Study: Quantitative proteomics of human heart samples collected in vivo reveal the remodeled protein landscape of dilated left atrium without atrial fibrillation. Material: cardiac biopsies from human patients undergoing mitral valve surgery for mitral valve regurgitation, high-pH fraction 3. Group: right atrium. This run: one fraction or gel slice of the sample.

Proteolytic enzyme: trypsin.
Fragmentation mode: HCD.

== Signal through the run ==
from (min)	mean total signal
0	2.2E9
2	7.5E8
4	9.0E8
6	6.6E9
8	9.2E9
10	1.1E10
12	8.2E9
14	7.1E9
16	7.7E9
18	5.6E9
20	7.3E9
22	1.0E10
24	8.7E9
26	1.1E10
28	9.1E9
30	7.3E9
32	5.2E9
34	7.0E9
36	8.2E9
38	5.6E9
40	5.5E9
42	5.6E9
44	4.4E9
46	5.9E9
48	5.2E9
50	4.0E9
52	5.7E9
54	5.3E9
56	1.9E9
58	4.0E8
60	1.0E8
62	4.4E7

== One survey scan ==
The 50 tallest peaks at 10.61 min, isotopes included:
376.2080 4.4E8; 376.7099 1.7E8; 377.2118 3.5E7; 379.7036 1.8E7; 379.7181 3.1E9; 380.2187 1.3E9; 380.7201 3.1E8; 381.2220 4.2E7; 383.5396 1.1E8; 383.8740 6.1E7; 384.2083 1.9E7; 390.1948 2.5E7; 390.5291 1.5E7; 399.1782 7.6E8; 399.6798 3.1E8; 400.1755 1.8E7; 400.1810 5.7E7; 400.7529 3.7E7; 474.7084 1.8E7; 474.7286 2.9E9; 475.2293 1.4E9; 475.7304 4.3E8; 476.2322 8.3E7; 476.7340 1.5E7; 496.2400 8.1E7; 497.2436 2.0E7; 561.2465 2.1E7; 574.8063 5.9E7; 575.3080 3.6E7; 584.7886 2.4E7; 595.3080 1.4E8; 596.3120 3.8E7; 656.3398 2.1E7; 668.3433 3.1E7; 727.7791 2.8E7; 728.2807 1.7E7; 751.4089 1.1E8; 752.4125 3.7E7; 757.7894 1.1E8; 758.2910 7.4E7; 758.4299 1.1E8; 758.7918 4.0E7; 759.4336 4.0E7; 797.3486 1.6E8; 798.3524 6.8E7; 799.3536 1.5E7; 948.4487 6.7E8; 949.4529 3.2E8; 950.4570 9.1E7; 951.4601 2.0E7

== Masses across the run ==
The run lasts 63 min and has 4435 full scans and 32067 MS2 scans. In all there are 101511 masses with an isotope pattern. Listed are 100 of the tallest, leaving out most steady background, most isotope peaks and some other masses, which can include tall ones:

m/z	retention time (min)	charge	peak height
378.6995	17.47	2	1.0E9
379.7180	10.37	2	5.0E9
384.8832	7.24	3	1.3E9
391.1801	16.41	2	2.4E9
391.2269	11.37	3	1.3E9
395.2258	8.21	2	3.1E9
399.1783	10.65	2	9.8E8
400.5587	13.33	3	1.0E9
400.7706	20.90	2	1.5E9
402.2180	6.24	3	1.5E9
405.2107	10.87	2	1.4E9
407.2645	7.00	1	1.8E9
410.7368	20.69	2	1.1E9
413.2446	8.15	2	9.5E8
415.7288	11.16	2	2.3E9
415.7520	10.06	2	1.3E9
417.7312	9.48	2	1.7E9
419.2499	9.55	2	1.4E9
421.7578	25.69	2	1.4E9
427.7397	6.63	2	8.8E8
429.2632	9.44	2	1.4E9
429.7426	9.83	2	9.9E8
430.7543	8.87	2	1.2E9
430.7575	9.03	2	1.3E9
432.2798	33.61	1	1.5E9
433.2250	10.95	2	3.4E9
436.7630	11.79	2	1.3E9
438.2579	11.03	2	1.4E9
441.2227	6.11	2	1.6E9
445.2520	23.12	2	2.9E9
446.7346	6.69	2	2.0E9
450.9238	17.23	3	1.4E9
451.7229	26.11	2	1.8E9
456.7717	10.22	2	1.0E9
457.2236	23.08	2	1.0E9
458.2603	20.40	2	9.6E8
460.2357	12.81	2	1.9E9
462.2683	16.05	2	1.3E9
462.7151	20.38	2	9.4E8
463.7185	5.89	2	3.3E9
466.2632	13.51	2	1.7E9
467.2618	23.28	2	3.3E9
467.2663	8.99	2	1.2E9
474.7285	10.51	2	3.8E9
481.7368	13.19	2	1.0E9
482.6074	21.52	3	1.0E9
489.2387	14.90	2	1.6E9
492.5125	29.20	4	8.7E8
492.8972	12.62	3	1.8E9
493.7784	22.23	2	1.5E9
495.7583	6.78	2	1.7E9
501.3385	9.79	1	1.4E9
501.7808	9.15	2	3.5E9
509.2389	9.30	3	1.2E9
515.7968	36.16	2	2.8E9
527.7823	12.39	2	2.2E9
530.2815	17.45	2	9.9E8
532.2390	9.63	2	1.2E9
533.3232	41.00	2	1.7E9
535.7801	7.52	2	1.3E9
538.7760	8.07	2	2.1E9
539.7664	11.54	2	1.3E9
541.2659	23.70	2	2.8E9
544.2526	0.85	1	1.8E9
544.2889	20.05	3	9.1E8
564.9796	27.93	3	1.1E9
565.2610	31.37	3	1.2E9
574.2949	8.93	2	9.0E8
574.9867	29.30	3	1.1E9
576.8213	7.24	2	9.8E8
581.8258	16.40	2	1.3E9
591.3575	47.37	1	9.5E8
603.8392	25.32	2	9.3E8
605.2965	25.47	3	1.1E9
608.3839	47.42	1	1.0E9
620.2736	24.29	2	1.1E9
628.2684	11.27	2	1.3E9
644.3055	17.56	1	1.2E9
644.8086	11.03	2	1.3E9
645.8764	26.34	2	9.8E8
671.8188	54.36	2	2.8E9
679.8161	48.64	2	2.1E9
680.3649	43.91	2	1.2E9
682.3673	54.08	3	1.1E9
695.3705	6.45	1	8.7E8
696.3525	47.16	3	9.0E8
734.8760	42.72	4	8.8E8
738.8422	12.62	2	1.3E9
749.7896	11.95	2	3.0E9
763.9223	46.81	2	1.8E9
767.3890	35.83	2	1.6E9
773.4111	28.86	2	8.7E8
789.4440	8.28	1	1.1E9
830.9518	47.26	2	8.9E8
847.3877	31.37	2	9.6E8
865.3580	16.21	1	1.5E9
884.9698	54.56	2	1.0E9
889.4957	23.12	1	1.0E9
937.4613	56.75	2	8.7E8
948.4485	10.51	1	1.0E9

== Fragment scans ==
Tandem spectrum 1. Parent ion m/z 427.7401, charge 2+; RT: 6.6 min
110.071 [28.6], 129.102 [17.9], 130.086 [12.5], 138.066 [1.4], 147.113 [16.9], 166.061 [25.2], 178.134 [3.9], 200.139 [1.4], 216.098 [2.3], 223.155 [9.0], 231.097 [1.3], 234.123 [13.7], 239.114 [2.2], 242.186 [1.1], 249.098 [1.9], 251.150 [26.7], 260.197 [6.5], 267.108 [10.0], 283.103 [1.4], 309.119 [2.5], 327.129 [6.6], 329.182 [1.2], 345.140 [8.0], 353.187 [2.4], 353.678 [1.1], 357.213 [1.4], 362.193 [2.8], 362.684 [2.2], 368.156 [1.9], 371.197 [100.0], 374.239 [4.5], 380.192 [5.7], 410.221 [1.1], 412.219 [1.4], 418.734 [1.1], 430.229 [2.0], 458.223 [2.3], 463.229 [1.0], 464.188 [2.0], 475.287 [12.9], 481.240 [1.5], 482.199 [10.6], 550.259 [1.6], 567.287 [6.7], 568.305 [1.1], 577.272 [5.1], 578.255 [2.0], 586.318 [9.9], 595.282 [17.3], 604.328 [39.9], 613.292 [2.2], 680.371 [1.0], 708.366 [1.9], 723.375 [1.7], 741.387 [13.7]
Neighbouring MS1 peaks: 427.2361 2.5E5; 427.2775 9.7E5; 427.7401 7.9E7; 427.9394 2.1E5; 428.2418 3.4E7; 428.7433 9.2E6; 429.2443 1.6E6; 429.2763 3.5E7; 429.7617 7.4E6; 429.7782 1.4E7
Rank 1: IHETNLK, 99%
Annotation: imm. H = 110.071; y1-H2O = 129.102; y1-NH3 = 130.086; y1 = 147.113; internal-TN = 216.098; a2 = 223.155; internal-ET = 231.097; internal-HE-CO = 239.114; y2-H2O = 242.186; internal-HE-H2O = 249.098; b2 = 251.150; y2 = 260.197; internal-HE = 267.108; internal-ETN-H2O = 327.129; internal-TNL = 329.182; internal-ETN = 345.140; y3-NH3 = 357.213; y6-H2O++ = 362.193; y6-NH3++ = 362.684; internal-HET = 368.156; y6++ = 371.197; y3 = 374.239; b3 = 380.192; prec-H2O++ = 418.734; internal-ETNL = 458.223; b4-H2O = 463.229; y4 = 475.287; b4 = 481.240; internal-HETN = 482.199; a5 = 567.287; b5-H2O = 577.272; b5-NH3 = 578.255; y5-H2O = 586.318; b5 = 595.282; y5 = 604.328; a6 = 680.371; b6 = 708.366; y6-H2O = 723.375; y6 = 741.387

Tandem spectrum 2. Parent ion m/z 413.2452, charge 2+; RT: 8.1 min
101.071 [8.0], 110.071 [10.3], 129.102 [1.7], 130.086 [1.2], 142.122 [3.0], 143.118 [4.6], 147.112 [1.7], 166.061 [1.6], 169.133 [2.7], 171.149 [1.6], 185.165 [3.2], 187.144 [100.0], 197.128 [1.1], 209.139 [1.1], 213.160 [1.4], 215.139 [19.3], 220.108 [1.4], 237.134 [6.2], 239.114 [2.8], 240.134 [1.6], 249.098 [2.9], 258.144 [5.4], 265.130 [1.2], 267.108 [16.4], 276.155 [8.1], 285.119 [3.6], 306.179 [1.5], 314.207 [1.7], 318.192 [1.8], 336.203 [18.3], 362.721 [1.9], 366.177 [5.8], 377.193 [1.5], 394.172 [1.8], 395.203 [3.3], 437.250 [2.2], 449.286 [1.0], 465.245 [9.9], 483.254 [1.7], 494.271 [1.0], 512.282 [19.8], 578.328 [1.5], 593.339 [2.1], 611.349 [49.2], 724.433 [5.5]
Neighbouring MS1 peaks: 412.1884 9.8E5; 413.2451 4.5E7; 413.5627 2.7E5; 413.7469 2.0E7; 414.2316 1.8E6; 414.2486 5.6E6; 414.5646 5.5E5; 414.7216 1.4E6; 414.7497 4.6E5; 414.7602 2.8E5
Rank 1: TLVVHEK, 99%
Annotation: imm. H = 110.071; y1-H2O = 129.102; y1-NH3 = 130.086; y1 = 147.112; internal-LV-CO = 185.165; a2 = 187.144; b2-H2O = 197.128; internal-VH-CO = 209.139; internal-LV = 213.160; b2 = 215.139; internal-VH = 237.134; internal-HE-CO = 239.114; internal-HE-H2O = 249.098; y2-H2O = 258.144; internal-HE = 267.108; y2 = 276.155; y5++ = 306.179; b3 = 314.207; internal-VVH = 336.203; y6++ = 362.721; internal-VHE = 366.177; y3-H2O = 395.203; internal-LVVH = 449.286; internal-VVHE = 465.245; y4-H2O = 494.271; y4 = 512.282; y5-H2O = 593.339; y5 = 611.349; y6 = 724.433

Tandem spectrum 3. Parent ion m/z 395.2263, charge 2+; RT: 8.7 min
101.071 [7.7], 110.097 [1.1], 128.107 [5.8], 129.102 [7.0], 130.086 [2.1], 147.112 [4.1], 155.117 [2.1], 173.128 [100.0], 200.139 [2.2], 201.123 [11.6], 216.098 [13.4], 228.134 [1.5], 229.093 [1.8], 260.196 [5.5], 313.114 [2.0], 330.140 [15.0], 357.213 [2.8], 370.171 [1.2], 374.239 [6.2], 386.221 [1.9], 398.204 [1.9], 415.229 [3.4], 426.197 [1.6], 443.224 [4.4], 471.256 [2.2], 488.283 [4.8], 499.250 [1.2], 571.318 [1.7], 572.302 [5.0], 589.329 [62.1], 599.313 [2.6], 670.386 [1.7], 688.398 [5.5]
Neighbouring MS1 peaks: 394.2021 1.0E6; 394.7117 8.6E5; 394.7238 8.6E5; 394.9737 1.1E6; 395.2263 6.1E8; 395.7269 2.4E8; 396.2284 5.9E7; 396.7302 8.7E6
Rank 1: TVTNNLK, 99%
Annotation: y1-H2O = 129.102; y1-NH3 = 130.086; y1 = 147.112; a2 = 173.128; internal-NL-CO = 200.139; b2 = 201.123; internal-TN = 216.098; internal-NL = 228.134; internal-NN = 229.093; y2 = 260.196; internal-TNN = 330.140; y3-NH3 = 357.213; y3 = 374.239; prec-H2O++ = 386.221; b4-H2O = 398.204; internal-TNNL = 443.224; y4-NH3 = 471.256; y4 = 488.283; y5-H2O = 571.318; y5-NH3 = 572.302; y5 = 589.329; y6-H2O = 670.386; y6 = 688.398

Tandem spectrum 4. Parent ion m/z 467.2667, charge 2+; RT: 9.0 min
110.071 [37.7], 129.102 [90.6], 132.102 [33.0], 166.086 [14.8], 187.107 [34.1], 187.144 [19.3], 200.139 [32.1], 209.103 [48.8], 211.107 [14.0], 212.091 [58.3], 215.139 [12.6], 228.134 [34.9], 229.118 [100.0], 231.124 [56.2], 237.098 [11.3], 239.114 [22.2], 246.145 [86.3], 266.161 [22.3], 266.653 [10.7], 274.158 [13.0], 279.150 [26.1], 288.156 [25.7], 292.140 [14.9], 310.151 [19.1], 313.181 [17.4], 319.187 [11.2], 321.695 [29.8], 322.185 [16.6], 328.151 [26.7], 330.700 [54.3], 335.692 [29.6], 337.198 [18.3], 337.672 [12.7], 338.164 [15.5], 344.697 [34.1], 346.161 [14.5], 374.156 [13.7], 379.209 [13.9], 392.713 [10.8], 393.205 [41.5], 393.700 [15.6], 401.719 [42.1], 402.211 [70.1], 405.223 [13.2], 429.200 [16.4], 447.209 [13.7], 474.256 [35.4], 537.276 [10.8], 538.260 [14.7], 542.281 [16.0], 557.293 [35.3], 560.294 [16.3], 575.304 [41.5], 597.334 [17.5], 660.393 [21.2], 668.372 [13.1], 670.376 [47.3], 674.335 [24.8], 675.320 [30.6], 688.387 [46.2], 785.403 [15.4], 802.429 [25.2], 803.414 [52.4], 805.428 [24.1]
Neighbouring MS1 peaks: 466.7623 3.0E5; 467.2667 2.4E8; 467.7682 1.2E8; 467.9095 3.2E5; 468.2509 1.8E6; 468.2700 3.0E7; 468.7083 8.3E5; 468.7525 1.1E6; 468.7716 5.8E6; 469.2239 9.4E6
Rank 1: KHAHTINL, 99%
Annotation: imm. H = 110.071; y1 = 132.102; internal-TI-CO = 187.144; internal-HA = 209.103; internal-TI = 215.139; y2-H2O = 228.134; y2-NH3 = 229.118; internal-HT = 239.114; y2 = 246.145; b2 = 266.161; b5-H2O++ = 279.150; b5++ = 288.156; internal-AHT-H2O = 292.140; internal-AHT = 310.151; b3-H2O = 319.187; b6-H2O++ = 335.692; b3 = 337.198; b6++ = 344.697; internal-HAH = 346.161; b7-H2O++ = 392.713; b7-NH3++ = 393.205; b7++ = 401.719; internal-HAHT = 447.209; b4 = 474.256; b5-H2O = 557.293; b5 = 575.304; y5 = 597.334; a6 = 660.393; y6 = 668.372; b6-H2O = 670.376; b6 = 688.387; b7-NH3 = 785.403; b7 = 802.429; y7 = 805.428

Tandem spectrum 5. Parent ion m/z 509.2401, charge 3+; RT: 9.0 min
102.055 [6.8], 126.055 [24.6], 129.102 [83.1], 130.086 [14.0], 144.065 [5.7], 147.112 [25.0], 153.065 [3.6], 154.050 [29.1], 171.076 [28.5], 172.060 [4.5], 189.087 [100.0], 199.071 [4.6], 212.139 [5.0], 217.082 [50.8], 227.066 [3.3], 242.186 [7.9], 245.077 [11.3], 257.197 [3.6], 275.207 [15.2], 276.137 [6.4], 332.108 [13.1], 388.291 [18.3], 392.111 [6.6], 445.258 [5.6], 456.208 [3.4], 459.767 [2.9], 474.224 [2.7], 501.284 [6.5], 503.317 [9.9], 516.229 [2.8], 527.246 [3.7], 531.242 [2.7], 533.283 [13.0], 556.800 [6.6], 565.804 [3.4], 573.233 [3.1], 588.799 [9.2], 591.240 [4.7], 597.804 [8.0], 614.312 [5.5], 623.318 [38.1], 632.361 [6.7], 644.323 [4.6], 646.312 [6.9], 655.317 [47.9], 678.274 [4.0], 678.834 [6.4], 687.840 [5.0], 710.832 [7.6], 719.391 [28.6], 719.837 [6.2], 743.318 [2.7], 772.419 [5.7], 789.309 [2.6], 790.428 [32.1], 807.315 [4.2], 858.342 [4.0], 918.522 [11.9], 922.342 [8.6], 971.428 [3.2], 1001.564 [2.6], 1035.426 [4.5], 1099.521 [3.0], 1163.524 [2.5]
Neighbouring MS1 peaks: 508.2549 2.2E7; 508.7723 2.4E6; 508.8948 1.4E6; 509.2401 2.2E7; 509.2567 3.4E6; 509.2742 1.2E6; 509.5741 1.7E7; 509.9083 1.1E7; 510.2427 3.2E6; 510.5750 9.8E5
Rank 1: SEDEM[Oxidation]KASEDLKK, 99%
Annotation: imm. E = 102.055; y1-H2O = 129.102; y1-NH3 = 130.086; y1 = 147.112; a2 = 189.087; b2-H2O = 199.071; b2 = 217.082; internal-ED-H2O = 227.066; internal-LK = 242.186; internal-ED = 245.077; y2-H2O = 257.197; y2 = 275.207; internal-M[Oxidation]K = 276.137; b3 = 332.108; y3 = 388.291; internal-DEM[Oxidation] = 392.111; y8++ = 459.767; y9-CH4SO++ = 501.284; y4 = 503.317; y9++ = 533.283; y10-CH4SO++ = 565.804; y10-H2O++ = 588.799; y10++ = 597.804; y11-CH4SO++ = 623.318; y5 = 632.361; y11-H2O++ = 646.312; y11++ = 655.317; y12-CH4SO++ = 687.840; y12-H2O++ = 710.832; y6 = 719.391; y12++ = 719.837; b7-CH4SO = 743.318; y7-H2O = 772.419; b7-H2O = 789.309; y7 = 790.428; b7 = 807.315; y8 = 918.522; y9-CH4SO = 1001.564

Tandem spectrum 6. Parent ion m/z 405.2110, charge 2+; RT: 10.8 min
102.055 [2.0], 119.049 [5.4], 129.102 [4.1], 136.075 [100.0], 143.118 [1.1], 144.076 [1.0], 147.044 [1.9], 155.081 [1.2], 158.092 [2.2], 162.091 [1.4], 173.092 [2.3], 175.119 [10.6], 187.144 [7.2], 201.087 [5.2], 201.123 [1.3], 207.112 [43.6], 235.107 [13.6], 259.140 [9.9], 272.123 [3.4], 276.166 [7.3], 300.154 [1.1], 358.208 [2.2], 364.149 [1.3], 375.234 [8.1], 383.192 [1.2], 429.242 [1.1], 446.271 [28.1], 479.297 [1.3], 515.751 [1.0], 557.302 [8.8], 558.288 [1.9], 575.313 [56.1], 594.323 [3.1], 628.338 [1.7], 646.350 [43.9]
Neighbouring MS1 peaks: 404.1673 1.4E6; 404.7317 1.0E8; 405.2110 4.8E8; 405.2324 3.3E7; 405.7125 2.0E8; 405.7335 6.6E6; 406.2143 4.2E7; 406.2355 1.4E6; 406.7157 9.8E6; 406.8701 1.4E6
Rank 1: YAEAVTR, 99%
Annotation: imm. E = 102.055; imm. Y = 136.075; y1-NH3 = 158.092; internal-AE-CO = 173.092; y1 = 175.119; internal-AE = 201.087; internal-VT = 201.123; a2 = 207.112; b2 = 235.107; y2-NH3 = 259.140; internal-AEA = 272.123; y2 = 276.166; internal-EAV = 300.154; y3-NH3 = 358.208; b3 = 364.149; y3 = 375.234; y4-NH3 = 429.242; y4 = 446.271; y5-H2O = 557.302; y5-NH3 = 558.288; y5 = 575.313; y6-H2O = 628.338; y6 = 646.350

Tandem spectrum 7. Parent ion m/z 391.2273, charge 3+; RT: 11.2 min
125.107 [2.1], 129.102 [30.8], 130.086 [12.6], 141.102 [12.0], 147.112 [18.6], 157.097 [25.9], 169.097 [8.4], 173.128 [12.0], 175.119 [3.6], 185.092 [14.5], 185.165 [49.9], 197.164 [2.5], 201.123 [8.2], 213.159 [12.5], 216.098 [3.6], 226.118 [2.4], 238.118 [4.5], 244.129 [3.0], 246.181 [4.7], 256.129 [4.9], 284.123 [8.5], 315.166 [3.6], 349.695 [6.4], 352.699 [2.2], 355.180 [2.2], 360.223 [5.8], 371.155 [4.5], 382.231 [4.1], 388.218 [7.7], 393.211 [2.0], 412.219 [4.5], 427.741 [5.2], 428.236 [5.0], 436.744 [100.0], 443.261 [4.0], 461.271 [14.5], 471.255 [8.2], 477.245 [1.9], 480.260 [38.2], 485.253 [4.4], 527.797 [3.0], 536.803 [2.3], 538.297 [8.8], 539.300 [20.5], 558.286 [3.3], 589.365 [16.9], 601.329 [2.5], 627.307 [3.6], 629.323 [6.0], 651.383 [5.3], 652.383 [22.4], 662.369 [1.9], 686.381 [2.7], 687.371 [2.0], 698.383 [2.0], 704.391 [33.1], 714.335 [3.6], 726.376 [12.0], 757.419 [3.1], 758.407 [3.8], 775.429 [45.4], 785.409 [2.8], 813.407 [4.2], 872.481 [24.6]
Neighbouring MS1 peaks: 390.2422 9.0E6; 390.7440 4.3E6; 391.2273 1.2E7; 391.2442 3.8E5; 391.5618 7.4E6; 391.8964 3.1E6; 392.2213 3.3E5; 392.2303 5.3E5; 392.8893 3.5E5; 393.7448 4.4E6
Rank 1: VLSPADKTNVK, 99%
Annotation: y1-H2O = 129.102; y1-NH3 = 130.086; internal-PA-CO = 141.102; y1 = 147.112; internal-SP-CO = 157.097; internal-PA = 169.097; internal-LS-CO = 173.128; internal-SP = 185.092; a2 = 185.165; internal-LS = 201.123; b2 = 213.159; internal-TN = 216.098; internal-SPA-H2O = 238.118; internal-DK = 244.129; y2 = 246.181; internal-SPA = 256.129; internal-PAD = 284.123; internal-ADK = 315.166; y6++ = 352.699; y3 = 360.223; internal-SPAD = 371.155; y7++ = 388.218; internal-PADK = 412.219; y8-H2O++ = 427.741; y8++ = 436.744; y4-H2O = 443.261; y4 = 461.271; y9-H2O++ = 471.255; y9++ = 480.260; y10-H2O++ = 527.797; y10++ = 536.803; y5 = 589.365; internal-PADKTN = 627.307; y6-H2O = 686.381; y6-NH3 = 687.371; y6 = 704.391; y7-H2O = 757.419; y7-NH3 = 758.407; y7 = 775.429; y8 = 872.481

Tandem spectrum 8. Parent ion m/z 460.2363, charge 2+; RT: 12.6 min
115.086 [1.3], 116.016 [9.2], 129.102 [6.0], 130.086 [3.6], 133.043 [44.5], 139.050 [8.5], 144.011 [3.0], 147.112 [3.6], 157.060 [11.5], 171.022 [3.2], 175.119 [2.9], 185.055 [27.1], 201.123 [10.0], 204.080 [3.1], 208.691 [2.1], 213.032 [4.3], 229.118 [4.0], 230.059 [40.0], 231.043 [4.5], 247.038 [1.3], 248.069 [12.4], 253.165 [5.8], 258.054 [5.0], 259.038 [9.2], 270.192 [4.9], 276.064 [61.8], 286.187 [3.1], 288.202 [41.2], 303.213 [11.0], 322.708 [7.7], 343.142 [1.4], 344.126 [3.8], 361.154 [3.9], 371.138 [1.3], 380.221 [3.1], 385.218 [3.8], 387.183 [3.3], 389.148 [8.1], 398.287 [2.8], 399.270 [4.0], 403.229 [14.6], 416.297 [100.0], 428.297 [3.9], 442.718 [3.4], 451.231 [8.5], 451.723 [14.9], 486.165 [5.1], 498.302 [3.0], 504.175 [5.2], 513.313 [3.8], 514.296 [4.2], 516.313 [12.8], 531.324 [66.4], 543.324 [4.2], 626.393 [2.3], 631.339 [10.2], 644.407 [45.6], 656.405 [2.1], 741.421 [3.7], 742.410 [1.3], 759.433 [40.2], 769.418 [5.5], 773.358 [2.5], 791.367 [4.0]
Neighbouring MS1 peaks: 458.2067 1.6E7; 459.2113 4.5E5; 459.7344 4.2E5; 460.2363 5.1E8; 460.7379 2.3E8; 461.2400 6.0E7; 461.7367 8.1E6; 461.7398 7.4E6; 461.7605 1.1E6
Rank 1: C[Carbamidomethyl]DIDIRK, 99%
Annotation: y1-H2O = 129.102; y1-NH3 = 130.086; a1 = 133.043; y1 = 147.112; internal-DI-CO = 201.123; internal-DI = 229.118; a2 = 248.069; b2-H2O = 258.054; internal-IR = 270.192; b2 = 276.064; y2-NH3 = 286.187; y2 = 303.213; y5++ = 322.708; a3 = 361.154; b3-H2O = 371.138; y6++ = 380.221; internal-DIR = 385.218; b6++ = 387.183; b3 = 389.148; y3-H2O = 398.287; y3-NH3 = 399.270; y3 = 416.297; prec-H2O++ = 451.231; prec-NH3++ = 451.723; b4-H2O = 486.165; internal-IDIR = 498.302; b4 = 504.175; y4-H2O = 513.313; y4-NH3 = 514.296; y4 = 531.324; y5-H2O = 626.393; y5 = 644.407; y6-H2O = 741.421; y6-NH3 = 742.410; y6 = 759.433; b6 = 773.358

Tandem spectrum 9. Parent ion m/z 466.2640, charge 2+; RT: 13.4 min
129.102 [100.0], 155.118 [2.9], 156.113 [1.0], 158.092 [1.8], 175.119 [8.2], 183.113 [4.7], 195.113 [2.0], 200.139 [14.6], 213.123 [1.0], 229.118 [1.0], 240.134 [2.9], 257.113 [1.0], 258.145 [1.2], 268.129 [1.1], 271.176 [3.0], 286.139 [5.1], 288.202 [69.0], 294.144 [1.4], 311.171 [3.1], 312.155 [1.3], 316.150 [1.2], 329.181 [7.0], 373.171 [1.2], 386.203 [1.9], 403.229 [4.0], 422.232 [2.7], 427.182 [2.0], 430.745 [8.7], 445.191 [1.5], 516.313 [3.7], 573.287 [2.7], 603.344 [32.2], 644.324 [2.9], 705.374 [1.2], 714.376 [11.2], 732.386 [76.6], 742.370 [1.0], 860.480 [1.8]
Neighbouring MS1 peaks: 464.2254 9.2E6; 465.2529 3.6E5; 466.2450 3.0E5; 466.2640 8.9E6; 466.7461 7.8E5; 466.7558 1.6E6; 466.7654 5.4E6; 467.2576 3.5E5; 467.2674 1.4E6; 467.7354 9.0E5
Rank 1: AKESLDLR, 99%
Annotation: y1-NH3 = 158.092; y1 = 175.119; b2-NH3 = 183.113; b2 = 200.139; internal-LD = 229.118; internal-KE-H2O = 240.134; internal-KE = 258.145; y2-NH3 = 271.176; y2 = 288.202; b3-H2O = 311.171; b3-NH3 = 312.155; internal-SLD = 316.150; b3 = 329.181; y3-NH3 = 386.203; y3 = 403.229; y7-NH3++ = 422.232; y7++ = 430.745; internal-ESLD = 445.191; y4 = 516.313; y5 = 603.344; b6 = 644.324; y6-H2O = 714.376; y6 = 732.386; y7 = 860.480

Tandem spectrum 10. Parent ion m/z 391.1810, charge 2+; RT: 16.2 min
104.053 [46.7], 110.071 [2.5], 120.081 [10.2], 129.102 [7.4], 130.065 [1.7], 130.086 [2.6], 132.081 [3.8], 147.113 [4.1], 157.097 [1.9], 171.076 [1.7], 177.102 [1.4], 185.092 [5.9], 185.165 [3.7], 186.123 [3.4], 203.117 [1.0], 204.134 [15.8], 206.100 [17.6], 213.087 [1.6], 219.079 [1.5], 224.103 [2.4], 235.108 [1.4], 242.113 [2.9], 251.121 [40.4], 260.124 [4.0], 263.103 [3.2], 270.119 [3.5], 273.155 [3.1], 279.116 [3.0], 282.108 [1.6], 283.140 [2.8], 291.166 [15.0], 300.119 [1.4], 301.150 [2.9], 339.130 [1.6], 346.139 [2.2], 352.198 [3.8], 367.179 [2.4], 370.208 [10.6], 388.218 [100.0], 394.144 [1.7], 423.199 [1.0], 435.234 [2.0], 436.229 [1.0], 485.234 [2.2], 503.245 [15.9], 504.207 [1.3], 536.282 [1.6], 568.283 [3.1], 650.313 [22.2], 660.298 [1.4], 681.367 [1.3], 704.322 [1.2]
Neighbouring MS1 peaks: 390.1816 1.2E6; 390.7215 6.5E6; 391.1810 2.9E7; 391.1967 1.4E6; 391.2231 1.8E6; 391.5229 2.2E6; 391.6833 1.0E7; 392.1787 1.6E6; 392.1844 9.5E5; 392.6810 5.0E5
Rank 1: MFDPSGK, 99%
Annotation: imm. M = 104.053; imm. F = 120.081; y1-H2O = 129.102; y1-NH3 = 130.086; y1 = 147.113; internal-PS-CO = 157.097; internal-PS = 185.092; y2-H2O = 186.123; y2 = 204.134; internal-DP = 213.087; internal-PSG-H2O = 224.103; internal-FD-CO = 235.108; internal-PSG = 242.113; a2 = 251.121; internal-FD = 263.103; y3-H2O = 273.155; b2 = 279.116; internal-DPS-H2O = 282.108; y3 = 291.166; internal-DPS = 300.119; y4-H2O = 370.208; y4 = 388.218; b3 = 394.144; y5-H2O = 485.234; y5 = 503.245; y6 = 650.313

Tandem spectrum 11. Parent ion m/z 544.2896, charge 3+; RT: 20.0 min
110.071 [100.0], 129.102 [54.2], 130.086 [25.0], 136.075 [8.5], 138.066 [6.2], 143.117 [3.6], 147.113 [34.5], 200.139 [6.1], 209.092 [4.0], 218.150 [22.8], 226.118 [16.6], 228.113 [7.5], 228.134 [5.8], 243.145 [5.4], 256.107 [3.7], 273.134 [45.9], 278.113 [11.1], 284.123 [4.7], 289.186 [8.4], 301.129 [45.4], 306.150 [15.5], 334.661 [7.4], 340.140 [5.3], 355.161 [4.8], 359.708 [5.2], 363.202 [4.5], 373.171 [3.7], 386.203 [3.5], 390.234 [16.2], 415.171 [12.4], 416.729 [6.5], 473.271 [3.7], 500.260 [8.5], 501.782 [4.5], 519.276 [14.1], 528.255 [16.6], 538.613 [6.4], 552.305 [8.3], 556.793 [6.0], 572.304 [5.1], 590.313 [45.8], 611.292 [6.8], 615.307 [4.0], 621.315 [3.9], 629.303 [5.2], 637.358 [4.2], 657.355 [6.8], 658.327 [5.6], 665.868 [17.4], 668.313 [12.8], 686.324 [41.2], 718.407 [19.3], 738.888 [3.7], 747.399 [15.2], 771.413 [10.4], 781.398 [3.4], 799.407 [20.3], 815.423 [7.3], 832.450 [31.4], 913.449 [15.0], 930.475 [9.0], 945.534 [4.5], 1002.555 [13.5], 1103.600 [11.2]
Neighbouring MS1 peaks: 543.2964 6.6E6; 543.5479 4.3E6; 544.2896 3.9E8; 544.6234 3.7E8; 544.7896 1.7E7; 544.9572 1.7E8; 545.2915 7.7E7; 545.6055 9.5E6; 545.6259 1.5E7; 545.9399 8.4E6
Rank 1: HYGGLTGLNKAETAAK, 99%
Annotation: imm. H = 110.071; y1-H2O = 129.102; y1-NH3 = 130.086; imm. Y = 136.075; y1 = 147.113; y2-H2O = 200.139; y2 = 218.150; internal-LN = 228.134; internal-NK = 243.145; a2 = 273.134; internal-YGG = 278.113; y3 = 289.186; b2 = 301.129; b6-H2O++ = 306.150; b7-H2O++ = 334.661; b3-H2O = 340.140; y7++ = 359.708; internal-AETA = 373.171; internal-TGLN = 386.203; y4 = 390.234; b4 = 415.171; y8++ = 416.729; y9++ = 473.271; a5 = 500.260; y10++ = 501.782; y5 = 519.276; b5 = 528.255; prec-NH3+++ = 538.613; y11++ = 552.305; b11++ = 556.793; y6-H2O = 572.304; y6 = 590.313; b6-H2O = 611.292; b12++ = 621.315; b6 = 629.303; y13++ = 637.358; y14-NH3++ = 657.355; a7 = 658.327; y14++ = 665.868; b7-H2O = 668.313; b7 = 686.324; y7 = 718.407; y15-NH3++ = 738.888; y15++ = 747.399; a8 = 771.413; b8-H2O = 781.398; b8 = 799.407; y8-NH3 = 815.423; y8 = 832.450; b9 = 913.449; y9 = 945.534; y10 = 1002.555; y11 = 1103.600

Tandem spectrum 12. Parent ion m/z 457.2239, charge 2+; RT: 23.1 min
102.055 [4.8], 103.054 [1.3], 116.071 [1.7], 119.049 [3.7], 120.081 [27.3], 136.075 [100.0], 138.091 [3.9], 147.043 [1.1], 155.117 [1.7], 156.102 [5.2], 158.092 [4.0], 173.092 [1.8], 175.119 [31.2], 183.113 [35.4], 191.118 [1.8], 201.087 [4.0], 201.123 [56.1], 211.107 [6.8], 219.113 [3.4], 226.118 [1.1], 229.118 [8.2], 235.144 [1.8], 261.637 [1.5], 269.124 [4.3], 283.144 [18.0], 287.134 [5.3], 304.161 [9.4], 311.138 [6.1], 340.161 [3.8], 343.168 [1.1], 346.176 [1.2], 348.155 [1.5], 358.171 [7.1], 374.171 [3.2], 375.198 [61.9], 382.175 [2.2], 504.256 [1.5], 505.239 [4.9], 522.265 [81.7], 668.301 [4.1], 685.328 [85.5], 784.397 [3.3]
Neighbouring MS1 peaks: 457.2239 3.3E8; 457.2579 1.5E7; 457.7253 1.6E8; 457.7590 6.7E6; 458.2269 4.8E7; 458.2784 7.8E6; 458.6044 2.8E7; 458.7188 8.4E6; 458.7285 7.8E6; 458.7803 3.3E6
Rank 1: EVYFAER, 99%
Annotation: a1 = 102.055; imm. F = 120.081; imm. Y = 136.075; y1-NH3 = 158.092; internal-AE-CO = 173.092; y1 = 175.119; internal-FA-CO = 191.118; internal-AE = 201.087; a2 = 201.123; b2-H2O = 211.107; internal-FA = 219.113; b2 = 229.118; y4++ = 261.637; internal-YF-CO = 283.144; y2-NH3 = 287.134; y2 = 304.161; internal-YF = 311.138; y5++ = 343.168; internal-FAE = 348.155; y3-NH3 = 358.171; b3-H2O = 374.171; y3 = 375.198; internal-YFA = 382.175; y4-H2O = 504.256; y4-NH3 = 505.239; y4 = 522.265; y5-NH3 = 668.301; y5 = 685.328; y6 = 784.397

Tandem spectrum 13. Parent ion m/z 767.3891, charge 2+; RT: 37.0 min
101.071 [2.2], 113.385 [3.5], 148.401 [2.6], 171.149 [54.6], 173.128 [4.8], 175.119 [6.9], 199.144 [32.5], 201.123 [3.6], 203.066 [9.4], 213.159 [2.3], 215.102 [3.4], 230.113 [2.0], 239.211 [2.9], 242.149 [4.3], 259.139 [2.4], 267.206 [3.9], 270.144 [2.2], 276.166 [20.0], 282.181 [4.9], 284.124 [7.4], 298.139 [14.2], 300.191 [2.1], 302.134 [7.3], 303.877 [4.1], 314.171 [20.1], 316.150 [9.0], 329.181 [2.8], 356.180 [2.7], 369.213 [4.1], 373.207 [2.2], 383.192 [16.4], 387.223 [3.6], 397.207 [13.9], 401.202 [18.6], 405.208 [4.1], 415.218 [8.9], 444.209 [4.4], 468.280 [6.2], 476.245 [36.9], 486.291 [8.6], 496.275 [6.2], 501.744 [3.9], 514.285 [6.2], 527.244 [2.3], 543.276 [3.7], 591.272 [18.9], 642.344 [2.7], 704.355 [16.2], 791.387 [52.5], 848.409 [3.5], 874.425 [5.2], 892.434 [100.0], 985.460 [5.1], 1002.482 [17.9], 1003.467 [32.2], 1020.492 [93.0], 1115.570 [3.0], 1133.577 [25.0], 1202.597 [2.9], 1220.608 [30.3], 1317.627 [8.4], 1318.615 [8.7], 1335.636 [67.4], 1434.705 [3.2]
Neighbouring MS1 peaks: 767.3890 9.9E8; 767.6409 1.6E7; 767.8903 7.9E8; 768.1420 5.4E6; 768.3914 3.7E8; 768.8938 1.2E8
Rank 1: VVDSLQTSLDAETR, 99%
Annotation: imm. Q = 101.071; a2 = 171.149; internal-SL-CO = 173.128; y1 = 175.119; b2 = 199.144; internal-SL = 201.123; internal-DS = 203.066; internal-VD = 215.102; internal-QT = 230.113; internal-LQ = 242.149; y2-NH3 = 259.139; y2 = 276.166; internal-VDS-H2O = 284.124; internal-DSL-H2O = 298.139; internal-VDS = 302.134; b3 = 314.171; internal-DSL = 316.150; internal-SLQ = 329.181; a4 = 373.207; b4-H2O = 383.192; b4 = 401.202; y3 = 405.208; internal-VDSL = 415.218; internal-DSLQ = 444.209; y4 = 476.245; a5 = 486.291; b5-H2O = 496.275; y9-H2O++ = 501.744; b5 = 514.285; y5 = 591.272; b6 = 642.344; y6 = 704.355; y7 = 791.387; y8-H2O = 874.425; y8 = 892.434; y9-H2O = 1002.482; y9-NH3 = 1003.467; y9 = 1020.492; y10-H2O = 1115.570; y10 = 1133.577; y11-H2O = 1202.597; y11 = 1220.608; y12-H2O = 1317.627; y12-NH3 = 1318.615; y12 = 1335.636; y13 = 1434.705

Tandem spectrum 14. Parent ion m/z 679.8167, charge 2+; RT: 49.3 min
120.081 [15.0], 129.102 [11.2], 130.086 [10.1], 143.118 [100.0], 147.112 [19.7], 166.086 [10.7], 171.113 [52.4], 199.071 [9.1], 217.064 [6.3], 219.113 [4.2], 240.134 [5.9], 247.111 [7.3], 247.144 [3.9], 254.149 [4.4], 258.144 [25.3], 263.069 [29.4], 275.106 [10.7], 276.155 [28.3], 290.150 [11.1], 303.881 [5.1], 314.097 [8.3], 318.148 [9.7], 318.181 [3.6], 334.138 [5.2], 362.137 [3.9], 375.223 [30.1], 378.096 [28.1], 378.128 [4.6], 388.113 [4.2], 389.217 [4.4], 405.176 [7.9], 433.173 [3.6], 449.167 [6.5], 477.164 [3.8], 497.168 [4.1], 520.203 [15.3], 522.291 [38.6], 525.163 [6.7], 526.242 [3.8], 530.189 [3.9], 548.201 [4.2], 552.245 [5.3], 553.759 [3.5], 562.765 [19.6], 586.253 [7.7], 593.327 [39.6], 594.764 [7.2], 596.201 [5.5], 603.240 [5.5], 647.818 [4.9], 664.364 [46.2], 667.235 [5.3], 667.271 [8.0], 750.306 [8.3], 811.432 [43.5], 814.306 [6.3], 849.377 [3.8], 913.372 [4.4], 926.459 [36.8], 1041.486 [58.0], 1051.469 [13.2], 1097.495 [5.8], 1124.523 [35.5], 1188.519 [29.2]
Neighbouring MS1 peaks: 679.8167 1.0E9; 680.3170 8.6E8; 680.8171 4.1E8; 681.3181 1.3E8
Rank 1: AVM[Oxidation]DDFAAFVEK, 99%
Annotation: imm. F = 120.081; y1-H2O = 129.102; y1-NH3 = 130.086; a2 = 143.118; y1 = 147.112; b2 = 171.113; internal-FA = 219.113; internal-VM[Oxidation] = 247.111; internal-FV = 247.144; b3-CH4SO = 254.149; y2-H2O = 258.144; internal-M[Oxidation]D = 263.069; y2 = 276.155; a3 = 290.150; b3 = 318.148; internal-AFV = 318.181; internal-DFA = 334.138; internal-VM[Oxidation]D = 362.137; y3 = 375.223; internal-M[Oxidation]DD = 378.096; internal-DDF = 378.128; internal-AAFV = 389.217; a4 = 405.176; b4 = 433.173; internal-DDFA = 449.167; internal-VM[Oxidation]DD = 477.164; a5 = 520.203; y4 = 522.291; internal-M[Oxidation]DDF = 525.163; b5-H2O = 530.189; b5 = 548.201; y10-CH4SO++ = 562.765; y10-NH3++ = 586.253; y5 = 593.327; y10++ = 594.764; prec-CH4SO++ = 647.818; y6 = 664.364; y7 = 811.432; y8 = 926.459; y9 = 1041.486; y10-CH4SO = 1124.523; y10 = 1188.519

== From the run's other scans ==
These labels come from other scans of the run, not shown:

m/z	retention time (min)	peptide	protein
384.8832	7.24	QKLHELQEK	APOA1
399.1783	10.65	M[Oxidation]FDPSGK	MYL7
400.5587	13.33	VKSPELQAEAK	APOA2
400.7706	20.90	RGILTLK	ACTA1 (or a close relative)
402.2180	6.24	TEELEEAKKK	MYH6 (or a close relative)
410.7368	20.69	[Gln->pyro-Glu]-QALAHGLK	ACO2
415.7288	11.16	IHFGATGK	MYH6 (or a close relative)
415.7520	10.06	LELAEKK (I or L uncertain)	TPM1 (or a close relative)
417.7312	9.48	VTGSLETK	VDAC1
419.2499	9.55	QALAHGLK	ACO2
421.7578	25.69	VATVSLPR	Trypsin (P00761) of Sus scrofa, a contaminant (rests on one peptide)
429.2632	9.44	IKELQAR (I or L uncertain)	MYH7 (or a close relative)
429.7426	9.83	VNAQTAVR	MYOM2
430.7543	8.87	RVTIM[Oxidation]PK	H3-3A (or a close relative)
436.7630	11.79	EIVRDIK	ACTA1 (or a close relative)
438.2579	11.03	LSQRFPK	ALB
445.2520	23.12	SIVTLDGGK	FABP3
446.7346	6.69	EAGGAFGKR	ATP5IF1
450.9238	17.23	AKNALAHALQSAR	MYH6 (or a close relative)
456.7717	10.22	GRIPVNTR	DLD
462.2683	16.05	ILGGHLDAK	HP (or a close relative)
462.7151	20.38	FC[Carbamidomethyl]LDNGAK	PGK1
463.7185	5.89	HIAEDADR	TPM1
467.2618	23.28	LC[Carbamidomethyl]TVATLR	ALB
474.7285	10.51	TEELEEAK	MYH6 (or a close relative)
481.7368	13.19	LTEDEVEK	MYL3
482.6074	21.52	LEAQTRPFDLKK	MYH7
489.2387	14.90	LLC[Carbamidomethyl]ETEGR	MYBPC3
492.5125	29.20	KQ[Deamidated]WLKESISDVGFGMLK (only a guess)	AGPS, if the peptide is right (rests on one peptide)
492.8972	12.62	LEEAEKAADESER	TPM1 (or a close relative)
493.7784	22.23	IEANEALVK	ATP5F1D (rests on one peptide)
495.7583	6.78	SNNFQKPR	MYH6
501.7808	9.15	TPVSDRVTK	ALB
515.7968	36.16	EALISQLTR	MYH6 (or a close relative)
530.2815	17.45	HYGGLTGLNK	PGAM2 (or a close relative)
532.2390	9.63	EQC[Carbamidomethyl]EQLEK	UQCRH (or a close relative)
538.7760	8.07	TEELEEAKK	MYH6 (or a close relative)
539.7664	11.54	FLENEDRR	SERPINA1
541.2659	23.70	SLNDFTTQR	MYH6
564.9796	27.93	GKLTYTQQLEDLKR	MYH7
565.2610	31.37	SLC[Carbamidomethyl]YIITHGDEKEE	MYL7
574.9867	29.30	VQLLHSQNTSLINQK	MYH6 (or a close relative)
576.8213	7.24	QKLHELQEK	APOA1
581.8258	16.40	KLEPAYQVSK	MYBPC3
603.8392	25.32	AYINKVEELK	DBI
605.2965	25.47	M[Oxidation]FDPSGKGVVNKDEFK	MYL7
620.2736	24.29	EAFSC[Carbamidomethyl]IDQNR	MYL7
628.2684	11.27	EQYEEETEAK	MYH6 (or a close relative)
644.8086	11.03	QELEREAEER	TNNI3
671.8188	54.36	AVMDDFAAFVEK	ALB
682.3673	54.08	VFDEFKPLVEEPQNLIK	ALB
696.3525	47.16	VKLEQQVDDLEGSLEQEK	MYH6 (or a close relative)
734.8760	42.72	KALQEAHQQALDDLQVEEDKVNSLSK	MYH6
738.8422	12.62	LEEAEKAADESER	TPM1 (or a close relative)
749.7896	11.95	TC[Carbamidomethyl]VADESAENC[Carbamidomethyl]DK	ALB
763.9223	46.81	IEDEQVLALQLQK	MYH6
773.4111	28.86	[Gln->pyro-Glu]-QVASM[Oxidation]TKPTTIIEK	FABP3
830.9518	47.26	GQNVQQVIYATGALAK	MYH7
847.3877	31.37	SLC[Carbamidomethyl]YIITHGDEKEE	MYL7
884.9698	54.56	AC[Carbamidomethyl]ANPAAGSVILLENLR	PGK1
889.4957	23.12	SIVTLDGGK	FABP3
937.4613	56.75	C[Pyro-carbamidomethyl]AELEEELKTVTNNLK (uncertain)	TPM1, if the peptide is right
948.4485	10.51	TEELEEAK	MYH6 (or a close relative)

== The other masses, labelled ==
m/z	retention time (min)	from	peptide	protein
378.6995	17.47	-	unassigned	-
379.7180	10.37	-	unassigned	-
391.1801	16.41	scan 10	MFDPSGK	MYL7
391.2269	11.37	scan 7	VLSPADKTNVK	HBA1 (or a close relative)
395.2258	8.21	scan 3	TVTNNLK	TPM1
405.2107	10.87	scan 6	YAEAVTR	PGK1
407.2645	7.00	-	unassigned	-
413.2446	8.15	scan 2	TLVVHEK	SOD1
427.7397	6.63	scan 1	IHETNLK	ACO2
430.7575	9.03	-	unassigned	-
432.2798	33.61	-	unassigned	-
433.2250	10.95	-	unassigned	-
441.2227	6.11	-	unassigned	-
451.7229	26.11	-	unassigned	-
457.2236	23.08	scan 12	EVYFAER	CRIP1
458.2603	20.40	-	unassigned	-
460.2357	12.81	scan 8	C[Carbamidomethyl]DIDIRK	ACTA1 (or a close relative)
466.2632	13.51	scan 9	AKESLDLR	TNNI3
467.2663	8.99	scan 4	KHAHTINL	LDB3
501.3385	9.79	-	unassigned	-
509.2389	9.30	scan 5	SEDEM[Oxidation]KASEDLKK	MB
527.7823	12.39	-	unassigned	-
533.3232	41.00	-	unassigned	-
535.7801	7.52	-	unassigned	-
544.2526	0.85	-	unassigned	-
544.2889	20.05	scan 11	HYGGLTGLNKAETAAK	PGAM2 (or a close relative)
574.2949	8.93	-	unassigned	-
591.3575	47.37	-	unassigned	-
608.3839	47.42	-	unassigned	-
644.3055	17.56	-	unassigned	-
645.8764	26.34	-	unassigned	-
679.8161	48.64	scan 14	AVM[Oxidation]DDFAAFVEK	ALB
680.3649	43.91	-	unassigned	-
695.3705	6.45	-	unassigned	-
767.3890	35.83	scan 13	VVDSLQTSLDAETR	MYH6 (or a close relative)
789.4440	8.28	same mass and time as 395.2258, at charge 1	TVTNNLK	TPM1
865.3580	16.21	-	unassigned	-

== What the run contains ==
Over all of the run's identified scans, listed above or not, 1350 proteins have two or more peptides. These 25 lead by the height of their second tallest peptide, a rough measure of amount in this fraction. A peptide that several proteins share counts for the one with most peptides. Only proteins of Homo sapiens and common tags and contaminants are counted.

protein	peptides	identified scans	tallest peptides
Albumin (ALB, P02768)	92	357	3.5E9 3.3E9 3.0E9
Tropomyosin alpha-1 chain (TPM1, P09493)	25	68	3.3E9 3.1E9 1.8E9
Myosin-6 (MYH6, P13533)	179	618	3.8E9 2.8E9 2.8E9
ATP synthase F(1) complex subunit beta, mitochondrial (ATP5F1B, P06576)	16	74	1.6E9 1.6E9 4.6E8
Actin, alpha skeletal muscle (ACTA1, P68133)	31	108	1.9E9 1.5E9 1.3E9
Myosin-binding protein C, cardiac-type (MYBPC3, Q14896)	29	68	1.6E9 1.3E9 7.1E8
Troponin I, cardiac muscle (TNNI3, P19429)	12	31	1.7E9 1.3E9 4.8E8
Myosin regulatory light chain 2, atrial isoform (MYL7, Q01449)	14	63	2.4E9 1.2E9 1.1E9
Myoglobin (MB, P02144)	21	58	1.7E9 1.2E9 7.1E8
Myosin-7 (MYH7, P12883)	41	114	1.4E9 1.1E9 1.0E9
Phosphoglycerate kinase 1 (PGK1, P00558)	19	48	1.4E9 1.0E9 9.4E8
Phosphoglycerate mutase 2 (PGAM2, P15259)	16	33	9.9E8 9.1E8 2.7E8
Aconitate hydratase, mitochondrial (ACO2, Q99798)	20	37	1.4E9 8.8E8 2.1E8
Fatty acid-binding protein, heart (FABP3, P05413)	8	22	2.9E9 8.7E8 7.3E8
Cytochrome b-c1 complex subunit 6, mitochondrial (UQCRH, P07919)	5	8	1.2E9 8.0E8 8.2E6
Malate dehydrogenase, cytoplasmic (MDH1, P40925)	9	44	8.1E8 7.3E8 3.6E7
Heat shock 70 kDa protein 1A (HSPA1A, P0DMV8)	12	29	6.6E8 6.6E8 1.2E8
Very long-chain specific acyl-CoA dehydrogenase, mitochondrial (ACADVL, P49748)	9	15	8.0E8 6.3E8 1.0E8
Isocitrate dehydrogenase [NADP], mitochondrial (IDH2, P48735)	8	21	8.6E8 6.2E8 5.0E7
Sarcoplasmic/endoplasmic reticulum calcium ATPase 2 (ATP2A2, P16615)	19	51	7.1E8 5.7E8 2.8E8
Acyl-CoA-binding protein (DBI, P07108)	4	26	9.3E8 5.4E8 2.6E8
2,4-dienoyl-CoA reductase [(3E)-enoyl-CoA-producing], mitochondrial (DECR1, Q16698)	8	14	5.5E8 5.3E8 6.7E7
Hydroxyacyl-coenzyme A dehydrogenase, mitochondrial (HADH, Q16836)	10	19	5.1E8 4.9E8 2.1E8
Myosin light chain 4 (MYL4, P12829)	27	91	7.9E8 4.7E8 3.0E8
L-lactate dehydrogenase B chain (LDHB, P07195)	10	32	7.3E8 4.7E8 4.4E8